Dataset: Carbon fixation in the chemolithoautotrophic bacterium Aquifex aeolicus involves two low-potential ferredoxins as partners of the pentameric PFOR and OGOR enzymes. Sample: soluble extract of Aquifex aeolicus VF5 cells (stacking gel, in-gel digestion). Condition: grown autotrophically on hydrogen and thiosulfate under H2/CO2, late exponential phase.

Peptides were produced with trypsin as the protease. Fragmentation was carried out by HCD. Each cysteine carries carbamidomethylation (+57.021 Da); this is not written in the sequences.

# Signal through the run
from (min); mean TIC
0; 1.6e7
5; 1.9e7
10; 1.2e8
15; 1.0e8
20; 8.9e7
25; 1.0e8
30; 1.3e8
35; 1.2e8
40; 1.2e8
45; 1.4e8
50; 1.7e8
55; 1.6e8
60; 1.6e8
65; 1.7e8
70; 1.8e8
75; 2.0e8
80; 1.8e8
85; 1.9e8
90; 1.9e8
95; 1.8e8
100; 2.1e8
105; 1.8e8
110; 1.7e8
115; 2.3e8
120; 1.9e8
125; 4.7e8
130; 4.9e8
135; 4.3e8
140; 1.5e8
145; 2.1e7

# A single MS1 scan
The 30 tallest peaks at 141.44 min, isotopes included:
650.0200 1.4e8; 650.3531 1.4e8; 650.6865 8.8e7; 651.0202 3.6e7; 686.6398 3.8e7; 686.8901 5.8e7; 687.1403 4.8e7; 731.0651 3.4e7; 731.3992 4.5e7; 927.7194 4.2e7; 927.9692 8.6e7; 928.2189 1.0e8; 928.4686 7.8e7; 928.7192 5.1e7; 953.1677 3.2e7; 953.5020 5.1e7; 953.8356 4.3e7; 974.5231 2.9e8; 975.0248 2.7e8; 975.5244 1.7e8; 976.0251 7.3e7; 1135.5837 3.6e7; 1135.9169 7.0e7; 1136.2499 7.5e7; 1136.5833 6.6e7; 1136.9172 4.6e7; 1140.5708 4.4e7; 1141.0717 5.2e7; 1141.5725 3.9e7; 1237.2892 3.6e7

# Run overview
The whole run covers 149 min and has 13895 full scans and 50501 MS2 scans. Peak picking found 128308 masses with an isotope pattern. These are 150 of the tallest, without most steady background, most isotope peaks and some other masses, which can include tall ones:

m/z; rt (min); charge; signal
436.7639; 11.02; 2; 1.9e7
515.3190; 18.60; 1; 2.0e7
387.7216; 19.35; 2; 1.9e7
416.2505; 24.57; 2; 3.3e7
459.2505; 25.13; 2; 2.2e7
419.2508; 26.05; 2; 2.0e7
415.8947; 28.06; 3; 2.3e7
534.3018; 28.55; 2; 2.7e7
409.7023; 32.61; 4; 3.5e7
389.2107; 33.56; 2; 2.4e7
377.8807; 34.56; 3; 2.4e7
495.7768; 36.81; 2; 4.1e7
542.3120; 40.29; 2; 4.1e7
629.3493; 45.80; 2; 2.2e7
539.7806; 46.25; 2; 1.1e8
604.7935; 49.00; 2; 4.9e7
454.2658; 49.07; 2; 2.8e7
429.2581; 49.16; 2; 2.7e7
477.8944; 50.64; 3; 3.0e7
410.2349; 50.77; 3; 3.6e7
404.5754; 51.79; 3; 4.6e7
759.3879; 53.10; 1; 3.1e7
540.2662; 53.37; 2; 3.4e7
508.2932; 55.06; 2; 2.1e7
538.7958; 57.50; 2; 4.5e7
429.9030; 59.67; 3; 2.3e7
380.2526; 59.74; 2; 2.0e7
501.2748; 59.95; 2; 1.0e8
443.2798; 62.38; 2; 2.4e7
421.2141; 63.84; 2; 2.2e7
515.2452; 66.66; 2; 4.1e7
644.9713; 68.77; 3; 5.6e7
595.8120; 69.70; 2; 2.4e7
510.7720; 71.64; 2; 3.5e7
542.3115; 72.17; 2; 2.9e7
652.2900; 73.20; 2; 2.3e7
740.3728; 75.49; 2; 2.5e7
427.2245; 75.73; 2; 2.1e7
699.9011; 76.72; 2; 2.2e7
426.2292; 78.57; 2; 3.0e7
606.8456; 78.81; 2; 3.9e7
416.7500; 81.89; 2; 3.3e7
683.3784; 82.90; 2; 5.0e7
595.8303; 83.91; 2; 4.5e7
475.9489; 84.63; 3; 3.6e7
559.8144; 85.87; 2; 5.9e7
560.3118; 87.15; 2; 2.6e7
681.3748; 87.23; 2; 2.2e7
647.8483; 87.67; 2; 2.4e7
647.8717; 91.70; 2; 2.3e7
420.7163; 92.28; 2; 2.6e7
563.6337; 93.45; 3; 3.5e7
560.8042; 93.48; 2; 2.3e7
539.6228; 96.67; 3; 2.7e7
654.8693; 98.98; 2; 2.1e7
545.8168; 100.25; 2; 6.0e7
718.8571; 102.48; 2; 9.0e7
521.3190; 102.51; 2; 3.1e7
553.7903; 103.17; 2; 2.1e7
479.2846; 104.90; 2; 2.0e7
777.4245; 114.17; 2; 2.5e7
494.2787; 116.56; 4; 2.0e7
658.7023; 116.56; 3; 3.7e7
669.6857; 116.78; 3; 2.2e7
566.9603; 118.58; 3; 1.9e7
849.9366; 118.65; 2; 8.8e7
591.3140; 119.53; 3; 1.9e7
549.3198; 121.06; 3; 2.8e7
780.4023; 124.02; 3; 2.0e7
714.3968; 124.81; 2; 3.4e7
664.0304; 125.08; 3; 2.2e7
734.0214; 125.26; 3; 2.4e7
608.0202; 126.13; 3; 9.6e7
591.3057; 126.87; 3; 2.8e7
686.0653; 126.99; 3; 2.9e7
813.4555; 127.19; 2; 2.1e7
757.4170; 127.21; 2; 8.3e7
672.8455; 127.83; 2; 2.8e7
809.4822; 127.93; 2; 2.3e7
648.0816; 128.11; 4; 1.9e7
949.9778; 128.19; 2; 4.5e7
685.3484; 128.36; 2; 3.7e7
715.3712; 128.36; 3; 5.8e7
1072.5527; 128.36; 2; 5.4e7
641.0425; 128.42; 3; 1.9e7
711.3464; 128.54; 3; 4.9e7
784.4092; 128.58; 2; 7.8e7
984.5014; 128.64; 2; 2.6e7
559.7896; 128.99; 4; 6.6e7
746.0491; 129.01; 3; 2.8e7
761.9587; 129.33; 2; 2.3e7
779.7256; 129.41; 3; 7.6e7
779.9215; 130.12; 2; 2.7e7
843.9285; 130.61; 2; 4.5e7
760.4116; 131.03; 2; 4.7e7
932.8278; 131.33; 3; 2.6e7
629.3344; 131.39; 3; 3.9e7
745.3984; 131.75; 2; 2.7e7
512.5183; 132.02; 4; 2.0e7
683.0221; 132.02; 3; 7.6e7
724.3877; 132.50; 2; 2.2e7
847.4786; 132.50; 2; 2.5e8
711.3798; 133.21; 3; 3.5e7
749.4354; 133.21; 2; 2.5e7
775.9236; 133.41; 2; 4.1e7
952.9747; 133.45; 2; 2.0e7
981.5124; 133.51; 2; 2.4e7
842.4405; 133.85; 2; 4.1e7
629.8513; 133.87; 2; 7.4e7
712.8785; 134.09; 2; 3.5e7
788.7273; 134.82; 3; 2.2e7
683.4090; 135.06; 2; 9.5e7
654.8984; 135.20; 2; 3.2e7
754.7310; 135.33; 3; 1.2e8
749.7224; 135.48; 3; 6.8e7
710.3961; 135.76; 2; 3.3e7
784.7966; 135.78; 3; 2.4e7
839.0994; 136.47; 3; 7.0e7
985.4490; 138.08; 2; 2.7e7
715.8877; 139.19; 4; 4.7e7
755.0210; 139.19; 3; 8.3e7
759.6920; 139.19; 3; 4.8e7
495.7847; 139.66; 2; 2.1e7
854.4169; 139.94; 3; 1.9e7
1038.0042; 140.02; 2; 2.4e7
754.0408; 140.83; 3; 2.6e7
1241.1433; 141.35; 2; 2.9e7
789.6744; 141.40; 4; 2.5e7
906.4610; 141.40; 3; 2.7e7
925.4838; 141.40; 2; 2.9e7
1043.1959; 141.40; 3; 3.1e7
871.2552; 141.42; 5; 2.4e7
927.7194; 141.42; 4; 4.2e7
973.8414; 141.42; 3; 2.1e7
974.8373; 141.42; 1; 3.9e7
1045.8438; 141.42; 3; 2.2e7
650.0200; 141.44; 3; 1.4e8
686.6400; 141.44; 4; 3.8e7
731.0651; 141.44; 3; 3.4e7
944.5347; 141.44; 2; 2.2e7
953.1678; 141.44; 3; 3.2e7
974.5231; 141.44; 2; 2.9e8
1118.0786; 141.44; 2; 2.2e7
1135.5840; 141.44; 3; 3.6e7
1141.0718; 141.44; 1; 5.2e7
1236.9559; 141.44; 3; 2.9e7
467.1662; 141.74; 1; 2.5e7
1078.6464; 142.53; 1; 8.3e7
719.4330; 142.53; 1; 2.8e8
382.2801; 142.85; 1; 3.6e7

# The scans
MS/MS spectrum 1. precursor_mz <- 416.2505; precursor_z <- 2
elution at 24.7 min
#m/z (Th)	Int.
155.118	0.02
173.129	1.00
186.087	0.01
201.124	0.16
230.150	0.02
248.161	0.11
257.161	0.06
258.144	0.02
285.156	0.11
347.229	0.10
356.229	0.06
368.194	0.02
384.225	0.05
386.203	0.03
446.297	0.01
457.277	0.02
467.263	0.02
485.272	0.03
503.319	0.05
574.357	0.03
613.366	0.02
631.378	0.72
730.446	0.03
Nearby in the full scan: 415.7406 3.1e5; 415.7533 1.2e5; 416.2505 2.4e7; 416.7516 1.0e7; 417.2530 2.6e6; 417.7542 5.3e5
Assignments: 173.129 -> a2; 186.087 -> int(GAG); 201.124 -> b2; 230.150 -> a3; 248.161 -> y2; 258.144 -> b3; 285.156 -> int(VGAG); 347.229 -> y3; 368.194 -> b5-H2O; 386.203 -> b5; 446.297 -> y4; 457.277 -> a6; 467.263 -> b6-H2O; 485.272 -> b6; 503.319 -> y5; 574.357 -> y6; 613.366 -> y7-H2O; 631.378 -> y7; 730.446 -> y8
Match: TVGAGVVTK
Conf.: near certain, 99%

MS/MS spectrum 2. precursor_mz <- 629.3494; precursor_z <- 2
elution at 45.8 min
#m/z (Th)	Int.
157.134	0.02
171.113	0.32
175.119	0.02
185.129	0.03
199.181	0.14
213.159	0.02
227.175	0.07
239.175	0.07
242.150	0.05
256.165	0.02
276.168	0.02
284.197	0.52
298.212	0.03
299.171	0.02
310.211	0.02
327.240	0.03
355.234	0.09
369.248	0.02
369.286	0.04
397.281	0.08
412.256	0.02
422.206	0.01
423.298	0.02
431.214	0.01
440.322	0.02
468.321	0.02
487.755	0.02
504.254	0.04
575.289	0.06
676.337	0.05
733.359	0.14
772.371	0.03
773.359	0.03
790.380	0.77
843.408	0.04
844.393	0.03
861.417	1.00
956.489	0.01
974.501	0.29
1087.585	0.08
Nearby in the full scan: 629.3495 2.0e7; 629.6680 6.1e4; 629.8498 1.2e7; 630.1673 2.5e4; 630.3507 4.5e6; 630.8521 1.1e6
Assignments: 157.134 -> int(IA-CO); 171.113 -> b2; 175.119 -> y1; 185.129 -> int(IA); 199.181 -> int(LI-CO); 213.159 -> int(VL); 227.175 -> int(LI); 242.150 -> int(IAG); 276.168 -> y2; 284.197 -> b3; 298.212 -> int(LIA); 299.171 -> int(IAGG); 355.234 -> int(LIAG); 369.286 -> a4; 397.281 -> b4; 422.206 -> y9-H2O(2+); 431.214 -> y9(2+); 440.322 -> a5; 468.321 -> b5; 487.755 -> y10(2+); 504.254 -> y4; 575.289 -> y5; 676.337 -> y6; 733.359 -> y7; 772.371 -> y8-H2O; 773.359 -> y8-NH3; 790.380 -> y8; 843.408 -> y9-H2O; 844.393 -> y9-NH3; 861.417 -> y9; 956.489 -> y10-H2O; 974.501 -> y10; 1087.585 -> y11
Match: AVLIAGGTANNTR
Conf.: near certain, 99%

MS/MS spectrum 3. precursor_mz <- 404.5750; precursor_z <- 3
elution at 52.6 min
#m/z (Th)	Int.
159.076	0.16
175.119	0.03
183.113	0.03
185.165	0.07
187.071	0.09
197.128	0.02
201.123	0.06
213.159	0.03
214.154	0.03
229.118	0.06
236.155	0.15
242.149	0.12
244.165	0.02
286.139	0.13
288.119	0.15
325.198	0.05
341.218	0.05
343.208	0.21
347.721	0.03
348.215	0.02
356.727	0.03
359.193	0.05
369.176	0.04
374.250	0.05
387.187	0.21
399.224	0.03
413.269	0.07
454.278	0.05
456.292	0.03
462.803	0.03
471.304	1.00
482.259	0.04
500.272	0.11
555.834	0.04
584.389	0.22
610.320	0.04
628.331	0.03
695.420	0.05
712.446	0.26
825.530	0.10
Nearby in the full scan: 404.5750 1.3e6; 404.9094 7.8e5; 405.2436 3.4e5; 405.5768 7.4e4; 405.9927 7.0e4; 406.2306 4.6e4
Assignments: 159.076 -> b2; 185.165 -> int(VI-CO); 187.071 -> int(GQ[Deamidated]); 201.123 -> int(Q[Deamidated]V-CO); 213.159 -> int(VI); 214.154 -> int(IQ-CO); 229.118 -> int(Q[Deamidated]V); 236.155 -> y4(2+); 242.149 -> int(IQ); 286.139 -> int(GQ[Deamidated]V); 288.119 -> b3; 325.198 -> int(PAR); 341.218 -> int(VIQ); 348.215 -> y6-NH3(2+); 356.727 -> y6(2+); 359.193 -> a4; 369.176 -> b4-H2O; 374.250 -> y3; 387.187 -> b4; 399.224 -> int(GQ[Deamidated]VI); 413.269 -> y7(2+); 454.278 -> y4-NH3; 462.803 -> y8(2+); 471.304 -> y4; 482.259 -> b5-H2O; 500.272 -> b5; 555.834 -> y10(2+); 584.389 -> y5; 610.320 -> b6-H2O; 628.331 -> b6; 695.420 -> y6-NH3; 712.446 -> y6; 825.530 -> y7
Match: TGQ[Deamidated]VIQIPARK
Conf.: near certain, 99%

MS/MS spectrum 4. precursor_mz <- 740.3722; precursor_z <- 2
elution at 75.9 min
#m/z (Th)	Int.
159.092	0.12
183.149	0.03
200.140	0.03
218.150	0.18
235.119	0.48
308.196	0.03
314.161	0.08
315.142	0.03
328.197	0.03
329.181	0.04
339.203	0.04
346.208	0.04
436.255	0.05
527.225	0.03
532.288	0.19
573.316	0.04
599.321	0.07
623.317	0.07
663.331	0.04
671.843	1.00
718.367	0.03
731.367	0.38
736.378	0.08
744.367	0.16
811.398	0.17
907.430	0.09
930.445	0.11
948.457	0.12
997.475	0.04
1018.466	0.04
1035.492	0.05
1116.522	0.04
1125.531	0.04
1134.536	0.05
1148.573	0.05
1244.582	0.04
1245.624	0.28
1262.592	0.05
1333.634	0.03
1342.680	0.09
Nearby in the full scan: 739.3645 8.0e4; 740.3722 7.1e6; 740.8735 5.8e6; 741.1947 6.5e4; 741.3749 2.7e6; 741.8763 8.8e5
Assignments: 159.092 -> imm(W); 200.140 -> y2-H2O; 218.150 -> y2; 235.119 -> b2; 308.196 -> int(PPI); 314.161 -> b3-H2O; 328.197 -> y3-H2O; 329.181 -> y3-NH3; 339.203 -> int(PIQ); 346.208 -> y3; 436.255 -> int(PPIQ); 527.225 -> int(PDWQ); 532.288 -> y4; 573.316 -> b5; 599.321 -> int(PPIQY); 623.317 -> y10(2+); 663.331 -> y11-NH3(2+); 671.843 -> y11(2+); 718.367 -> b6-H2O; 731.367 -> precursor-H2O(2+); 736.378 -> b6; 744.367 -> y6; 907.430 -> y7; 930.445 -> b8-H2O; 948.457 -> b8; 1018.466 -> y8-NH3; 1035.492 -> y8; 1116.522 -> b9-H2O; 1134.536 -> b9; 1148.573 -> y9; 1244.582 -> b10-H2O; 1245.624 -> y10; 1262.592 -> b10; 1333.634 -> b11; 1342.680 -> y11
Match: HPPIQYPDWQAK
Conf.: near certain, 99%

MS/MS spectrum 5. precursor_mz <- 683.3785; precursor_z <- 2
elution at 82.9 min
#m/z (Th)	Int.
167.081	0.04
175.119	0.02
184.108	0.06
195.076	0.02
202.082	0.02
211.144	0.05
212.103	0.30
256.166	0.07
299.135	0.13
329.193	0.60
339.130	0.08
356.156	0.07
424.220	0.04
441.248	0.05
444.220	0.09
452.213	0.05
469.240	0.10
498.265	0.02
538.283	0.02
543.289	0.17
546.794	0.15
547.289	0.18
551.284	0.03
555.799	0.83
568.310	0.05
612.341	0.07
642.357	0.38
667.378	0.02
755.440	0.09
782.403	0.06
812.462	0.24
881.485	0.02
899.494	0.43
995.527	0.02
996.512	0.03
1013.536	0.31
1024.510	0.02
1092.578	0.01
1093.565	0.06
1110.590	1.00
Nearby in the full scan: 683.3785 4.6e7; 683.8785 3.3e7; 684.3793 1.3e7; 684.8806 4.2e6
Assignments: 175.119 -> y1; 184.108 -> int(PN-CO); 202.082 -> int(NS); 211.144 -> int(IP); 212.103 -> int(PN); 256.166 -> b3; 299.135 -> int(PNS); 329.193 -> y3; 356.156 -> int(PNSG); 441.248 -> y9-H2O(2+); 444.220 -> y4; 469.240 -> int(PNSGI); 498.265 -> y10-H2O(2+); 543.289 -> y5; 546.794 -> y11-H2O(2+); 547.289 -> y11-NH3(2+); 555.799 -> y11(2+); 568.310 -> int(PNSGIV); 612.341 -> y12(2+); 642.357 -> y6; 755.440 -> y7; 812.462 -> y8; 881.485 -> y9-H2O; 899.494 -> y9; 995.527 -> y10-H2O; 996.512 -> y10-NH3; 1013.536 -> y10; 1092.578 -> y11-H2O; 1093.565 -> y11-NH3; 1110.590 -> y11
Match: AAIPNSGIVVDGPR
Conf.: near certain, 99%

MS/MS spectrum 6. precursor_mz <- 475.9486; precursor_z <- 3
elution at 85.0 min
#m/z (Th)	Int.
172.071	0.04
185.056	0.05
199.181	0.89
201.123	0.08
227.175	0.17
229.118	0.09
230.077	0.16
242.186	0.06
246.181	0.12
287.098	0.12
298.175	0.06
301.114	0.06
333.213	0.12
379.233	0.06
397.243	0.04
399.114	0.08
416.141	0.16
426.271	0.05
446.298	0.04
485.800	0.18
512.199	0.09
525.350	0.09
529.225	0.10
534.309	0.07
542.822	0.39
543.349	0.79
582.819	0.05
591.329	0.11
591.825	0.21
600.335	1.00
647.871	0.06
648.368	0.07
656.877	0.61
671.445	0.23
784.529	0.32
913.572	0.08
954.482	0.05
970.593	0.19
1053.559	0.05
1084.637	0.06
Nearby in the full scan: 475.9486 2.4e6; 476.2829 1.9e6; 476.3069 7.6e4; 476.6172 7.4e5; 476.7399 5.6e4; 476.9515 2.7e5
Assignments: 172.071 -> int(NG); 199.181 -> a2; 201.123 -> int(LS); 227.175 -> b2; 229.118 -> int(LD); 230.077 -> int(DN); 242.186 -> int(LK); 246.181 -> y2; 287.098 -> int(DNG); 298.175 -> int(PLS); 301.114 -> int(NGE); 333.213 -> y3; 397.243 -> int(PLSV); 416.141 -> int(DNGE); 426.271 -> int(KPLS); 446.298 -> y4; 485.800 -> y9(2+); 534.309 -> y10-NH3(2+); 542.822 -> y10(2+); 543.349 -> y5; 591.329 -> y11-H2O(2+); 591.825 -> y11-NH3(2+); 600.335 -> y11(2+); 647.871 -> y12-H2O(2+); 648.368 -> y12-NH3(2+); 656.877 -> y12(2+); 671.445 -> y6; 784.529 -> y7; 913.572 -> y8; 970.593 -> y9; 1084.637 -> y10
Match: LLDNGELKPLSVK
Conf.: near certain, 99%

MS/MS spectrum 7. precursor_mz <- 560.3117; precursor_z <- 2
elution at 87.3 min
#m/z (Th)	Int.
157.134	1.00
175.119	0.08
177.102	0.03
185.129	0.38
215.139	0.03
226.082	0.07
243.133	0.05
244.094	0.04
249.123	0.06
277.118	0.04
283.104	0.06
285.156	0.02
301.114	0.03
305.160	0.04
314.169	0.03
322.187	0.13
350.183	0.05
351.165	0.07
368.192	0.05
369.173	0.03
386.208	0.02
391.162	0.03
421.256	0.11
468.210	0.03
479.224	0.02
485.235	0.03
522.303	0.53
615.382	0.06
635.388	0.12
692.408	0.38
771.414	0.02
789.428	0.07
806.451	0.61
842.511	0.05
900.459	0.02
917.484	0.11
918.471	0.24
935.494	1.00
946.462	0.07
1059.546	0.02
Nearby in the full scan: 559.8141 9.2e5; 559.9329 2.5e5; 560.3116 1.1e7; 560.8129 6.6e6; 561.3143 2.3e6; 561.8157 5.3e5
Assignments: 157.134 -> a2; 175.119 -> y1; 185.129 -> b2; 215.139 -> int(IT); 226.082 -> int(EN-H2O); 243.133 -> int(IE); 244.094 -> int(EN); 283.104 -> int(ENG-H2O); 285.156 -> int(NGI); 301.114 -> int(ENG); 305.160 -> y2-NH3; 314.169 -> b3; 322.187 -> y2; 421.256 -> y3; 468.210 -> b5-NH3; 485.235 -> b5; 522.303 -> y4; 635.388 -> y5; 692.408 -> y6; 789.428 -> y7-NH3; 806.451 -> y7; 917.484 -> y8-H2O; 918.471 -> y8-NH3; 935.494 -> y8
Match: AIENGITVFR
Conf.: near certain, 99%

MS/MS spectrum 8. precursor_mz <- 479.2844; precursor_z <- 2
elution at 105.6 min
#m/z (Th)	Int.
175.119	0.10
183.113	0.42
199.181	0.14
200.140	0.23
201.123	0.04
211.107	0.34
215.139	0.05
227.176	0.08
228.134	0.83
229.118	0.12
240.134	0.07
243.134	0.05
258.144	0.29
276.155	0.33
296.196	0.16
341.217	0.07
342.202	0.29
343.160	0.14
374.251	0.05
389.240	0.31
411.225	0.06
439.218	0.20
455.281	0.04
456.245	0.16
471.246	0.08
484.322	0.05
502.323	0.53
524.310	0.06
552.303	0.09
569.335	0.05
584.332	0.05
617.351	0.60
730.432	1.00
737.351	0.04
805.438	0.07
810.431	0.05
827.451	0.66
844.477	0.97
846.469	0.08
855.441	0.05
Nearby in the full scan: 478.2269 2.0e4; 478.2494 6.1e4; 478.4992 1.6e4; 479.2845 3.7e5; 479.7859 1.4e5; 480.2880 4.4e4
Assignments: 199.181 -> int(LL-CO); 200.140 -> a2; 201.123 -> int(LD-CO); 211.107 -> b2-NH3; 215.139 -> int(LE-CO); 227.176 -> int(LL); 228.134 -> b2; 229.118 -> int(LD); 243.134 -> int(LE); 258.144 -> y2-H2O; 276.155 -> y2; 341.217 -> b3; 342.202 -> int(LDL); 343.160 -> int(NLD); 389.240 -> y3; 439.218 -> b4-NH3; 456.245 -> b4; 471.246 -> int(DLLE); 502.323 -> y4; 552.303 -> b5-NH3; 617.351 -> y5; 730.432 -> y6; 827.451 -> y7-NH3; 844.477 -> y7
Match: LNLDLLEK
Conf.: near certain, 99%

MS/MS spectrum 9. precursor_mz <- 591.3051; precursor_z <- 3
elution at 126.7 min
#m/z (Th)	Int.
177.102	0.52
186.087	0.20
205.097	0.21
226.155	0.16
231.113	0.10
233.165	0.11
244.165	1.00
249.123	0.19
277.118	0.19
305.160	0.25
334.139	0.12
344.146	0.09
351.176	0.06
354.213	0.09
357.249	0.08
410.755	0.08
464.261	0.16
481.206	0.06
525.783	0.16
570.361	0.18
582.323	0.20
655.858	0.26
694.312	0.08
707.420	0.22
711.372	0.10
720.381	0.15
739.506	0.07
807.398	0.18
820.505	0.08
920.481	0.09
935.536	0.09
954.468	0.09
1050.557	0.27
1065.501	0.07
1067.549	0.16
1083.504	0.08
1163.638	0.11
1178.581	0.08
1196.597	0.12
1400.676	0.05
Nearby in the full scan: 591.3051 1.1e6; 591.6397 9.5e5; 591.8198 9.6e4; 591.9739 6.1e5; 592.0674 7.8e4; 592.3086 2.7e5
Assignments: 177.102 -> int(GF-CO); 186.087 -> b3; 205.097 -> int(GF); 226.155 -> y2-H2O; 244.165 -> y2; 249.123 -> int(FE-CO); 277.118 -> int(FE); 334.139 -> int(GFE); 344.146 -> int(IDD); 351.176 -> int(HGGV); 354.213 -> y7(2+); 357.249 -> y3; 410.755 -> y8(2+); 481.206 -> int(GFEF); 525.783 -> y10(2+); 570.361 -> y6; 582.323 -> y11(2+); 655.858 -> y12(2+); 707.420 -> y7; 711.372 -> y13-H2O(2+); 720.381 -> y13(2+); 820.505 -> y8; 935.536 -> y9; 1050.557 -> y10; 1163.638 -> y11
Match: GAGFEFIDDIHGGVIPK
Conf.: near certain, 99%

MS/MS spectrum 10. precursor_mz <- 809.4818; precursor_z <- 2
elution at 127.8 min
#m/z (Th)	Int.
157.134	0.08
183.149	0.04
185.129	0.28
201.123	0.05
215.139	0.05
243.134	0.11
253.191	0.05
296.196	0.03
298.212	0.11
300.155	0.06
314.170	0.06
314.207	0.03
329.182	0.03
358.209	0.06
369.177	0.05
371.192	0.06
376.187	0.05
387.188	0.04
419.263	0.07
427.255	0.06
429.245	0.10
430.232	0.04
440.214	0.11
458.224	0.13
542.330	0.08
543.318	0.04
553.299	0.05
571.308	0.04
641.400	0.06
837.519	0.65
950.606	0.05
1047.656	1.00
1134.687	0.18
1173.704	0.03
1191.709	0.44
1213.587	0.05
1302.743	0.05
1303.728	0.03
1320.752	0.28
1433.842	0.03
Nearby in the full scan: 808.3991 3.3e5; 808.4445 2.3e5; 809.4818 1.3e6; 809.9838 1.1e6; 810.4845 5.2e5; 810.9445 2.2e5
Assignments: 157.134 -> a2; 185.129 -> b2; 215.139 -> int(IE-CO); 243.134 -> int(IE); 296.196 -> int(PVV); 298.212 -> b3; 300.155 -> int(IEG); 314.170 -> int(AIE); 358.209 -> y4; 371.192 -> int(AIEG); 387.188 -> int(IEGS); 419.263 -> y9(2+); 427.255 -> b4; 429.245 -> y5; 542.330 -> y6; 553.299 -> b6-H2O; 571.308 -> b6; 641.400 -> y7; 837.519 -> y9; 950.606 -> y10; 1047.656 -> y11; 1134.687 -> y12; 1173.704 -> y13-H2O; 1191.709 -> y13; 1302.743 -> y14-H2O; 1303.728 -> y14-NH3; 1320.752 -> y14; 1433.842 -> y15
Match: LAIEGSPIPVVIAGGPK
Conf.: near certain, 99%

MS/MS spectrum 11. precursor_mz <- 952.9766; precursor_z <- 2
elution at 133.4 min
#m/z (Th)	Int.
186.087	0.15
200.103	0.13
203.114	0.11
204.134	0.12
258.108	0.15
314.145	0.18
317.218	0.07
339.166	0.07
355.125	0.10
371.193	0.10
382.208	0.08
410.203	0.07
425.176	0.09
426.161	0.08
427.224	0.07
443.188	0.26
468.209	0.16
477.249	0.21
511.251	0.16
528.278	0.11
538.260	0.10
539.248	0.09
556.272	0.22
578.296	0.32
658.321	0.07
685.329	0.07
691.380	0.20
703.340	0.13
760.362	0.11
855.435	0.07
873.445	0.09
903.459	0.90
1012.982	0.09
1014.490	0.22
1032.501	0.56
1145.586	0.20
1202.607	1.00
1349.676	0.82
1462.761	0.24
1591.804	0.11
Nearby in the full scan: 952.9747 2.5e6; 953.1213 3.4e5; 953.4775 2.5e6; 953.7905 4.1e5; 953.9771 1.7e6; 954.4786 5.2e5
Assignments: 186.087 -> b3; 200.103 -> int(AQ); 204.134 -> y2; 258.108 -> int(QE); 314.145 -> b4; 317.218 -> y3; 371.193 -> int(QEL); 425.176 -> b5-H2O; 426.161 -> b5-NH3; 443.188 -> b5; 477.249 -> y4; 528.278 -> a6; 538.260 -> b6-H2O; 539.248 -> b6-NH3; 556.272 -> b6; 578.296 -> y5; 685.329 -> b7-H2O; 691.380 -> y6; 703.340 -> b7; 760.362 -> b8; 855.435 -> b9-H2O; 873.445 -> b9; 903.459 -> y8; 1014.490 -> y9-H2O; 1032.501 -> y9; 1145.586 -> y10; 1202.607 -> y11; 1349.676 -> y12; 1462.761 -> y13; 1591.804 -> y14
Match: GGAQELFGIEPDITCLGK
Conf.: near certain, 99%

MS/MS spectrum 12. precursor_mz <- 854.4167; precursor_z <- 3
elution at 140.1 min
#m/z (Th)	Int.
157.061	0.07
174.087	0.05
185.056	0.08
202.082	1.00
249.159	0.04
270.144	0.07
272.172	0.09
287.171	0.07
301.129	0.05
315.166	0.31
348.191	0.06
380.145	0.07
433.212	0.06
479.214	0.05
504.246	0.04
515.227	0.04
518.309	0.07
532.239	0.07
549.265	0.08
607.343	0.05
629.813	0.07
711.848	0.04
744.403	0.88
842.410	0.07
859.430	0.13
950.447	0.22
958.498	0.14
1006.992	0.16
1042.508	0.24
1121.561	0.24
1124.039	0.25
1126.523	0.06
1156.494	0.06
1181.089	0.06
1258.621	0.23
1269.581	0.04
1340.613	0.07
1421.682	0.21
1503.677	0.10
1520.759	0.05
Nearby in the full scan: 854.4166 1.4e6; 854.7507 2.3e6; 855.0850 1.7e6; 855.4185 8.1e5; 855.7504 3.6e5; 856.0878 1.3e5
Assignments: 174.087 -> a2; 185.056 -> b2-NH3; 202.082 -> b2; 272.172 -> y2; 287.171 -> a3; 301.129 -> int(YH); 315.166 -> b3; 348.191 -> int(IYA); 380.145 -> int(SEY); 479.214 -> int(SEYV); 515.227 -> int(HYVD); 518.309 -> y4; 532.239 -> b5-NH3; 549.265 -> b5; 629.813 -> y10(2+); 744.403 -> y6; 842.410 -> y13(2+); 859.430 -> y7; 950.447 -> y15(2+); 958.498 -> y8; 1006.992 -> y16(2+); 1042.508 -> y17(2+); 1121.561 -> y9; 1124.039 -> y18(2+); 1258.621 -> y10; 1421.682 -> y11; 1520.759 -> y12
Match: SNIYAISEYVYHYVDPEFVPR
Conf.: near certain, 99%

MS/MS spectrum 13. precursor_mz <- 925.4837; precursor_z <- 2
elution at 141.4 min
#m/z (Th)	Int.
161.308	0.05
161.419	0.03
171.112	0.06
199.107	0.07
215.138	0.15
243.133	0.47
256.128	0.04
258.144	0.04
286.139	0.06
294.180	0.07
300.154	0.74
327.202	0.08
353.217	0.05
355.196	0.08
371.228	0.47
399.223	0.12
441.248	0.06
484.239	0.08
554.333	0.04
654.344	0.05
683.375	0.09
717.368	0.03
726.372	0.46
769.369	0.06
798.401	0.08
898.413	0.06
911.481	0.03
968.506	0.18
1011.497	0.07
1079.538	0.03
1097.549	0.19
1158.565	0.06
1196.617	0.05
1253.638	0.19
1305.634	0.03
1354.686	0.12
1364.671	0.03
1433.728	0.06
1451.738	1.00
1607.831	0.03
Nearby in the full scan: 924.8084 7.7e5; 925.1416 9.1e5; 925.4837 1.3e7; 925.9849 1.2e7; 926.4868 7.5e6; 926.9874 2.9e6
Assignments: 171.112 -> int(GL); 199.107 -> int(PT); 215.138 -> a2; 243.133 -> b2; 256.128 -> int(PTG); 258.144 -> int(TGV); 286.139 -> int(EGV); 294.180 -> y2; 300.154 -> b3; 355.196 -> int(GVPT); 371.228 -> a4; 399.223 -> b4; 441.248 -> y3; 484.239 -> int(PTGVE); 554.333 -> y4; 654.344 -> b7; 683.375 -> y5; 717.368 -> y13-H2O(2+); 726.372 -> y13(2+); 798.401 -> y6; 911.481 -> y7; 968.506 -> y8; 1079.538 -> y9-H2O; 1097.549 -> y9; 1196.617 -> y10; 1253.638 -> y11; 1354.686 -> y12; 1433.728 -> y13-H2O; 1451.738 -> y13; 1607.831 -> y15
Match: LEGVPTGVEGLDELFFK
Conf.: near certain, 99%

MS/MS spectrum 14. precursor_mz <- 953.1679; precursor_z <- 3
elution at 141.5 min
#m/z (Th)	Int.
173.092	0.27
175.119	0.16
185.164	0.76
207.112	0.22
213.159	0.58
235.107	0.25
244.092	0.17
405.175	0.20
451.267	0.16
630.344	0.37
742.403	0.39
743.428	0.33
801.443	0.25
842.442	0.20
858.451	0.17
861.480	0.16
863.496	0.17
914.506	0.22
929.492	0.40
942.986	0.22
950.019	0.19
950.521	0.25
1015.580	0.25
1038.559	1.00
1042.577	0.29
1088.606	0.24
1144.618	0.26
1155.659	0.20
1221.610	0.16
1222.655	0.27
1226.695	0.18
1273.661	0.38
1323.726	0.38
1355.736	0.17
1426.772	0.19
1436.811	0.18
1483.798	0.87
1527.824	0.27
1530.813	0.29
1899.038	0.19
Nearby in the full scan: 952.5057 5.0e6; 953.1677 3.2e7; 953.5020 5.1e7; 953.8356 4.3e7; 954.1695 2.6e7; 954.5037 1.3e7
Assignments: 173.092 -> b2; 630.344 -> y5; 743.428 -> y6; 858.451 -> y7; 929.492 -> y8; 1042.577 -> y9; 1155.659 -> y10; 1226.695 -> y11; 1355.736 -> y12; 1426.772 -> y13; 1527.824 -> y14
Match: TAIENAASVAGTMLTAEALIADLPEEKK
Conf.: very likely, 90%

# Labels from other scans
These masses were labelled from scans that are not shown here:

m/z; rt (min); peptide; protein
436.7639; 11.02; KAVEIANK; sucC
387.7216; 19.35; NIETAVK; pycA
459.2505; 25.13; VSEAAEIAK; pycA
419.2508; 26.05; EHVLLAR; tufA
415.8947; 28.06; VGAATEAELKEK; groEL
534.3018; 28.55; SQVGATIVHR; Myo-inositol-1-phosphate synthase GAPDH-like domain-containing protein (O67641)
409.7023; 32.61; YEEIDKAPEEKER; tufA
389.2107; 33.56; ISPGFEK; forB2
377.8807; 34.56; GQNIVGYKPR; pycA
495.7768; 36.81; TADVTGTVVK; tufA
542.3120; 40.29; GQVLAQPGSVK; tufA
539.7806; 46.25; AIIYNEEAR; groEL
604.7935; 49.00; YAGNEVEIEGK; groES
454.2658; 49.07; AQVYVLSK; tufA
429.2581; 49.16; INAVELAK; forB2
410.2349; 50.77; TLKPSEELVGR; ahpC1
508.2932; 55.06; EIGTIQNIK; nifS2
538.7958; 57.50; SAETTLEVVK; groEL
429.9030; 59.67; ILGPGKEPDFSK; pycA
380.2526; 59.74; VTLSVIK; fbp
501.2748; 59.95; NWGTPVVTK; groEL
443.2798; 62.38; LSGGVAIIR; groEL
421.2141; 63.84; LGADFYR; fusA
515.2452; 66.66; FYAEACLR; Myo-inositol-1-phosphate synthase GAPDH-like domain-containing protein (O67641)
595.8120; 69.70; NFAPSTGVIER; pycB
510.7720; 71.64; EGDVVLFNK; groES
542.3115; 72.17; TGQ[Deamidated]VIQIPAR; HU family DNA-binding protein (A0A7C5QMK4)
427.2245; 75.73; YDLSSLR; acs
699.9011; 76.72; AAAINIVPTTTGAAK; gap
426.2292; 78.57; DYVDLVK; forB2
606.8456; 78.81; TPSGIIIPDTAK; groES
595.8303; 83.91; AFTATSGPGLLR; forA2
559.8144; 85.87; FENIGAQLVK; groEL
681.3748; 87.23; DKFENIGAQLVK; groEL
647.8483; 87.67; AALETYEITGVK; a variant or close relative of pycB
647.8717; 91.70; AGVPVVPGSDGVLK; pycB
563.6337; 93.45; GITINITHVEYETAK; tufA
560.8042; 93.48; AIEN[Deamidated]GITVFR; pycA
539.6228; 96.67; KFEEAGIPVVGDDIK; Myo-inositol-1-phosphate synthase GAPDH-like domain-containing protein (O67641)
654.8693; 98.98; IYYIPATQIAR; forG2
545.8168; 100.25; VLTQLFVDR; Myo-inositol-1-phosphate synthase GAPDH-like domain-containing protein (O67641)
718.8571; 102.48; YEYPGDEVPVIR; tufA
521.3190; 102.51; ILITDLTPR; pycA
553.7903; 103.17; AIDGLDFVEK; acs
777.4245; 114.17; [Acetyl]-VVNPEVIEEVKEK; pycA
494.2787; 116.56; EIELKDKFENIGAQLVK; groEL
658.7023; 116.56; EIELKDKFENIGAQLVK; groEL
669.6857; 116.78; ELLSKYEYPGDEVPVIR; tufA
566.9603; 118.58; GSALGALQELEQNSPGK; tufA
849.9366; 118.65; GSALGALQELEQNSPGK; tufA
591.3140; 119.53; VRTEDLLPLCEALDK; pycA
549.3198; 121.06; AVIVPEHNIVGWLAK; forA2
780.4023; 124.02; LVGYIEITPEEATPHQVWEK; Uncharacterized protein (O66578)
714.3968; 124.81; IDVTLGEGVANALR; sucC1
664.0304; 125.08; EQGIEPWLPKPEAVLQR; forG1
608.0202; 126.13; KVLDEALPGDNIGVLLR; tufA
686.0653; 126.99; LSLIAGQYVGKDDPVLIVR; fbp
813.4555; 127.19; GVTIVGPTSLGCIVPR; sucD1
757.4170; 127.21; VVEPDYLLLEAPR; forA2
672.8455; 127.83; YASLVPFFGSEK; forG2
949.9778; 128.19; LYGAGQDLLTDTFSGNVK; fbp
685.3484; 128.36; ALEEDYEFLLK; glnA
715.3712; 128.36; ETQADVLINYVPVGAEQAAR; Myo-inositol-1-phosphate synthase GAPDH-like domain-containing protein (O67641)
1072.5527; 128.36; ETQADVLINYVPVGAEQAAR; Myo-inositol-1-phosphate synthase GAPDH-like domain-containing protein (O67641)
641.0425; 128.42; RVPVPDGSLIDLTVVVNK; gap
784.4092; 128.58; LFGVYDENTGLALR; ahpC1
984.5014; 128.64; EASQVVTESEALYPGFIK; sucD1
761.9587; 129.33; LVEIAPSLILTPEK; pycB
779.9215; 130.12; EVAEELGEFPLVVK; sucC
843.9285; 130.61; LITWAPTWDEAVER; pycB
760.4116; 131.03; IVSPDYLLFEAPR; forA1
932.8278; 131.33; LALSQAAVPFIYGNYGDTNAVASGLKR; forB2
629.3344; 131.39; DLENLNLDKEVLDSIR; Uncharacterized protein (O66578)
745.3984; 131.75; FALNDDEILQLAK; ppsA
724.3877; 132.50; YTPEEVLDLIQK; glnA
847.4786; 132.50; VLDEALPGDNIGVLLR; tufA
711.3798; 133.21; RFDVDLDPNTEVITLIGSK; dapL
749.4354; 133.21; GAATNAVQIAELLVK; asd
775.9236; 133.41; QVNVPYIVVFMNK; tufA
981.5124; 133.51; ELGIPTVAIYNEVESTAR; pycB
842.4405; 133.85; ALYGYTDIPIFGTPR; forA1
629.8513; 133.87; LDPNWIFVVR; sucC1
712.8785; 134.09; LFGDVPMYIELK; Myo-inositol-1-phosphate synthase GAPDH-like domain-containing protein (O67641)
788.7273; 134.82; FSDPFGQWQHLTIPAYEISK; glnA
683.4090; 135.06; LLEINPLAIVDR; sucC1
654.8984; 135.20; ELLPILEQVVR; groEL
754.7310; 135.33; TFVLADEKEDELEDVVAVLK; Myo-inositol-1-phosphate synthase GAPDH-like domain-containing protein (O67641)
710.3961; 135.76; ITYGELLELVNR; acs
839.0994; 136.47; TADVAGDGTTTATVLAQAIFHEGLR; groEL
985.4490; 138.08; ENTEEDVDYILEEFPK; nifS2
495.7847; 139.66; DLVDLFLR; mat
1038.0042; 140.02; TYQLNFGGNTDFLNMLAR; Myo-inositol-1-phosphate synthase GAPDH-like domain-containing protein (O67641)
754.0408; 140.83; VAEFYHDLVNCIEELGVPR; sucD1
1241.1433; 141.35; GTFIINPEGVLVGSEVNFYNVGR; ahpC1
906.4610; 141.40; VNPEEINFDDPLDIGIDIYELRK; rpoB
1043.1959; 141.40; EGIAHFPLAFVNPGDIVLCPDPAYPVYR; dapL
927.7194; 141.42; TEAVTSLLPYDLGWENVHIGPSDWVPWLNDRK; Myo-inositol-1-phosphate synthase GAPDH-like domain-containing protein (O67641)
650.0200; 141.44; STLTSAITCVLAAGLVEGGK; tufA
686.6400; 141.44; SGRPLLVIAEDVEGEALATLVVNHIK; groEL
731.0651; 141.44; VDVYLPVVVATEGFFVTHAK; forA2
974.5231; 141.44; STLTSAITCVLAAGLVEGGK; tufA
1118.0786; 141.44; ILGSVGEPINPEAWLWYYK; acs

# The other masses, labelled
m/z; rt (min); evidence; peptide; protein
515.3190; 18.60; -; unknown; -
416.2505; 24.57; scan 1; TVGAGVVTK; tufA
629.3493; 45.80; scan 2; AVLIAGGTANNTR; sucC1
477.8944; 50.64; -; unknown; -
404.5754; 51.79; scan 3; TGQ[Deamidated]VIQIPARK; HU family DNA-binding protein (A0A7C5QMK4)
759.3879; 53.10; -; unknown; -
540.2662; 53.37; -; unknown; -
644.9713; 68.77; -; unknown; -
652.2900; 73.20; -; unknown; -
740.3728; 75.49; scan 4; HPPIQYPDWQAK; Myo-inositol-1-phosphate synthase GAPDH-like domain-containing protein (O67641)
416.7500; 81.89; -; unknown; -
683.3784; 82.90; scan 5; AAIPNSGIVVDGPR; forA2
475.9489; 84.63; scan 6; LLDNGELKPLSVK; groES
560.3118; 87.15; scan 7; AIENGITVFR; pycA
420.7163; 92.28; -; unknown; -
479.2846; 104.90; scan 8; LNLDLLEK; aq_545
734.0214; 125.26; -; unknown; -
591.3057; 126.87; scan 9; GAGFEFIDDIHGGVIPK; fusA
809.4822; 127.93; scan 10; LAIEGSPIPVVIAGGPK; aroA'
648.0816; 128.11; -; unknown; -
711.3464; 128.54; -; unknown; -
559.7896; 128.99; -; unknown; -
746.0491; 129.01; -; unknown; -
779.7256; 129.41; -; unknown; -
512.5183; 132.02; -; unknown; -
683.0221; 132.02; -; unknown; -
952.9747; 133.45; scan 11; GGAQELFGIEPDITCLGK; hemL
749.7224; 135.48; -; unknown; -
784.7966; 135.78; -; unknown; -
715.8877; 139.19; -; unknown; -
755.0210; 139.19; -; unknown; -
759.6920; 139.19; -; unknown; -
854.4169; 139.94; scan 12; SNIYAISEYVYHYVDPEFVPR; aco
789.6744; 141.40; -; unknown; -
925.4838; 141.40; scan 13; LEGVPTGVEGLDELFFK; KaiC domain-containing protein (O66582)
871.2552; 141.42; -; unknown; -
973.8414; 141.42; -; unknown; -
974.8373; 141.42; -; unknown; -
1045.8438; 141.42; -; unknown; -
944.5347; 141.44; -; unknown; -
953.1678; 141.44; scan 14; TAIENAASVAGTMLTAEALIADLPEEKK; groEL
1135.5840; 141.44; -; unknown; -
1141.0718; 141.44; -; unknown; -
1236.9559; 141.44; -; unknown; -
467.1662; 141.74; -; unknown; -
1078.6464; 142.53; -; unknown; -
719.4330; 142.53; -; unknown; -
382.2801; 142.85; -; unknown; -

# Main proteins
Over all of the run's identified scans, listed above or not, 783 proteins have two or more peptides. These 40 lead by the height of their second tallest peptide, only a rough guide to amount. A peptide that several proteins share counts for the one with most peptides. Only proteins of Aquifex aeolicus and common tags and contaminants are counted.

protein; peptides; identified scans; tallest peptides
Elongation factor Tu (tufA, O66429); 57; 547; 2.9e8 2.5e8 9.6e7
Chaperonin GroEL (groEL, O67943); 69; 441; 1.1e8 1.0e8 7.0e7
Succinyl-CoA ligase beta subunit (sucC1, O67330); 41; 229; 9.5e7 7.4e7 3.4e7
Myo-inositol-1-phosphate synthase GAPDH-like domain-containing protein (aq_1763, O67641); 40; 406; 1.2e8 6.0e7 5.8e7
Ferredoxin oxidoreductase alpha subunit (forA2, O67229); 29; 269; 8.3e7 5.0e7 4.5e7
Ferredoxin oxidoreductase alpha subunit (forA1, O67254); 23; 167; 4.7e7 4.1e7 1.4e7
Co-chaperonin GroES (groES, O67942); 14; 96; 4.9e7 3.9e7 3.6e7
Alkyl hydroperoxide reductase C (ahpC1, O66779); 25; 178; 7.8e7 3.6e7 2.9e7
LL-diaminopimelate aminotransferase (dapL, O66630); 35; 92; 3.5e7 3.1e7 1.5e7
Pyruvate carboxylase c-terminal domain (pycA, O67484); 54; 422; 3.1e7 3.0e7 2.6e7
Fructose-1,6-bisphosphate aldolase/phosphatase (fbp, O67659); 31; 162; 4.5e7 2.9e7 2.0e7
HU family DNA-binding protein (ENJ61_09085, A0A7C5QMK4); 3; 19; 4.6e7 2.9e7 6.2e6
Ferredoxin oxidoreductase beta subunit (forB2, O67230); 27; 88; 3.0e7 2.7e7 2.6e7
Succinyl-CoA ligase alpha subunit (sucD1, O67729); 31; 146; 2.6e7 2.6e7 2.1e7
Pyruvate carboxylase n-terminal domain (pycB, O67483); 38; 261; 4.5e7 2.4e7 2.4e7
Elongation factor G (fusA, O66428); 43; 220; 2.8e7 2.2e7 1.7e7
Propionate--CoA ligase (acs, O67872); 34; 170; 3.3e7 2.2e7 2.1e7
Glutamine synthetase (glnA, O66514); 28; 106; 3.7e7 2.2e7 2.2e7
cysteine desulfurase (nifS2, O66947); 27; 129; 2.7e7 2.1e7 1.6e7
Ferredoxin oxidoreductase gamma subunit (forG2, O67231); 17; 82; 2.8e7 2.1e7 1.8e7
Uncharacterized protein (aq_199, O66578); 47; 155; 3.9e7 2.0e7 1.4e7
Uncharacterized protein aq_545 (aq_545, O66822); 43; 123; 2.0e7 2.0e7 1.2e7
Glyceraldehyde-3-phosphate dehydrogenase (gap, O67161); 32; 158; 2.2e7 1.9e7 1.4e7
Succinate--CoA ligase [ADP-forming] subunit beta (sucC, O67546); 33; 100; 2.7e7 1.9e7 1.6e7
DNA-directed RNA polymerase subunit beta (rpoB, O67762); 98; 268; 2.7e7 1.8e7 1.5e7
Aconitate hydratase A (aco, O67656); 45; 143; 1.9e7 1.8e7 1.1e7
Phosphoenolpyruvate synthase (ppsA, O67899); 58; 213; 2.7e7 1.7e7 1.4e7
Ferredoxin oxidoreductase gamma subunit (forG1, O67256); 23; 89; 2.2e7 1.6e7 9.5e6
DNA-directed RNA polymerase subunit beta' (rpoC, O67763); 107; 253; 1.5e7 1.5e7 1.2e7
2-oxoglutarate:ferredoxin oxidoreductase (aq_1166, O67228); 25; 153; 1.7e7 1.5e7 1.2e7
Succinate--CoA ligase [ADP-forming] subunit alpha (sucD, O67547); 13; 101; 1.4e7 1.4e7 1.2e7
Aspartate-semialdehyde dehydrogenase (asd, O67716); 27; 89; 2.5e7 1.4e7 7.2e6
Uncharacterized protein aq_1776 (aq_1776, O67652); 12; 32; 1.5e7 1.4e7 8.3e6
Delta-aminolevulinic acid dehydratase (hemB, O67876); 16; 29; 1.6e7 1.3e7 3.7e6
5-methyltetrahydropteroyltriglutamate--homocysteine methyltransferase (metE, O67606); 61; 218; 1.5e7 1.2e7 1.1e7
Metallophosphoesterase TT1561-like domain-containing protein (aq_1956, O67769); 24; 94; 1.4e7 1.2e7 9.9e6
Glutamate-1-semialdehyde 2,1-aminomutase (hemL, O66998); 19; 73; 2.0e7 1.2e7 8.5e6
D-3-phosphoglycerate dehydrogenase (serA, O67741); 31; 67; 1.8e7 1.2e7 8.9e6
Enolase (eno, O66778); 22; 96; 1.5e7 1.1e7 1.1e7
N(4)-bis(aminopropyl)spermidine synthase (bpsA, O67635); 27; 91; 1.2e7 1.1e7 1.1e7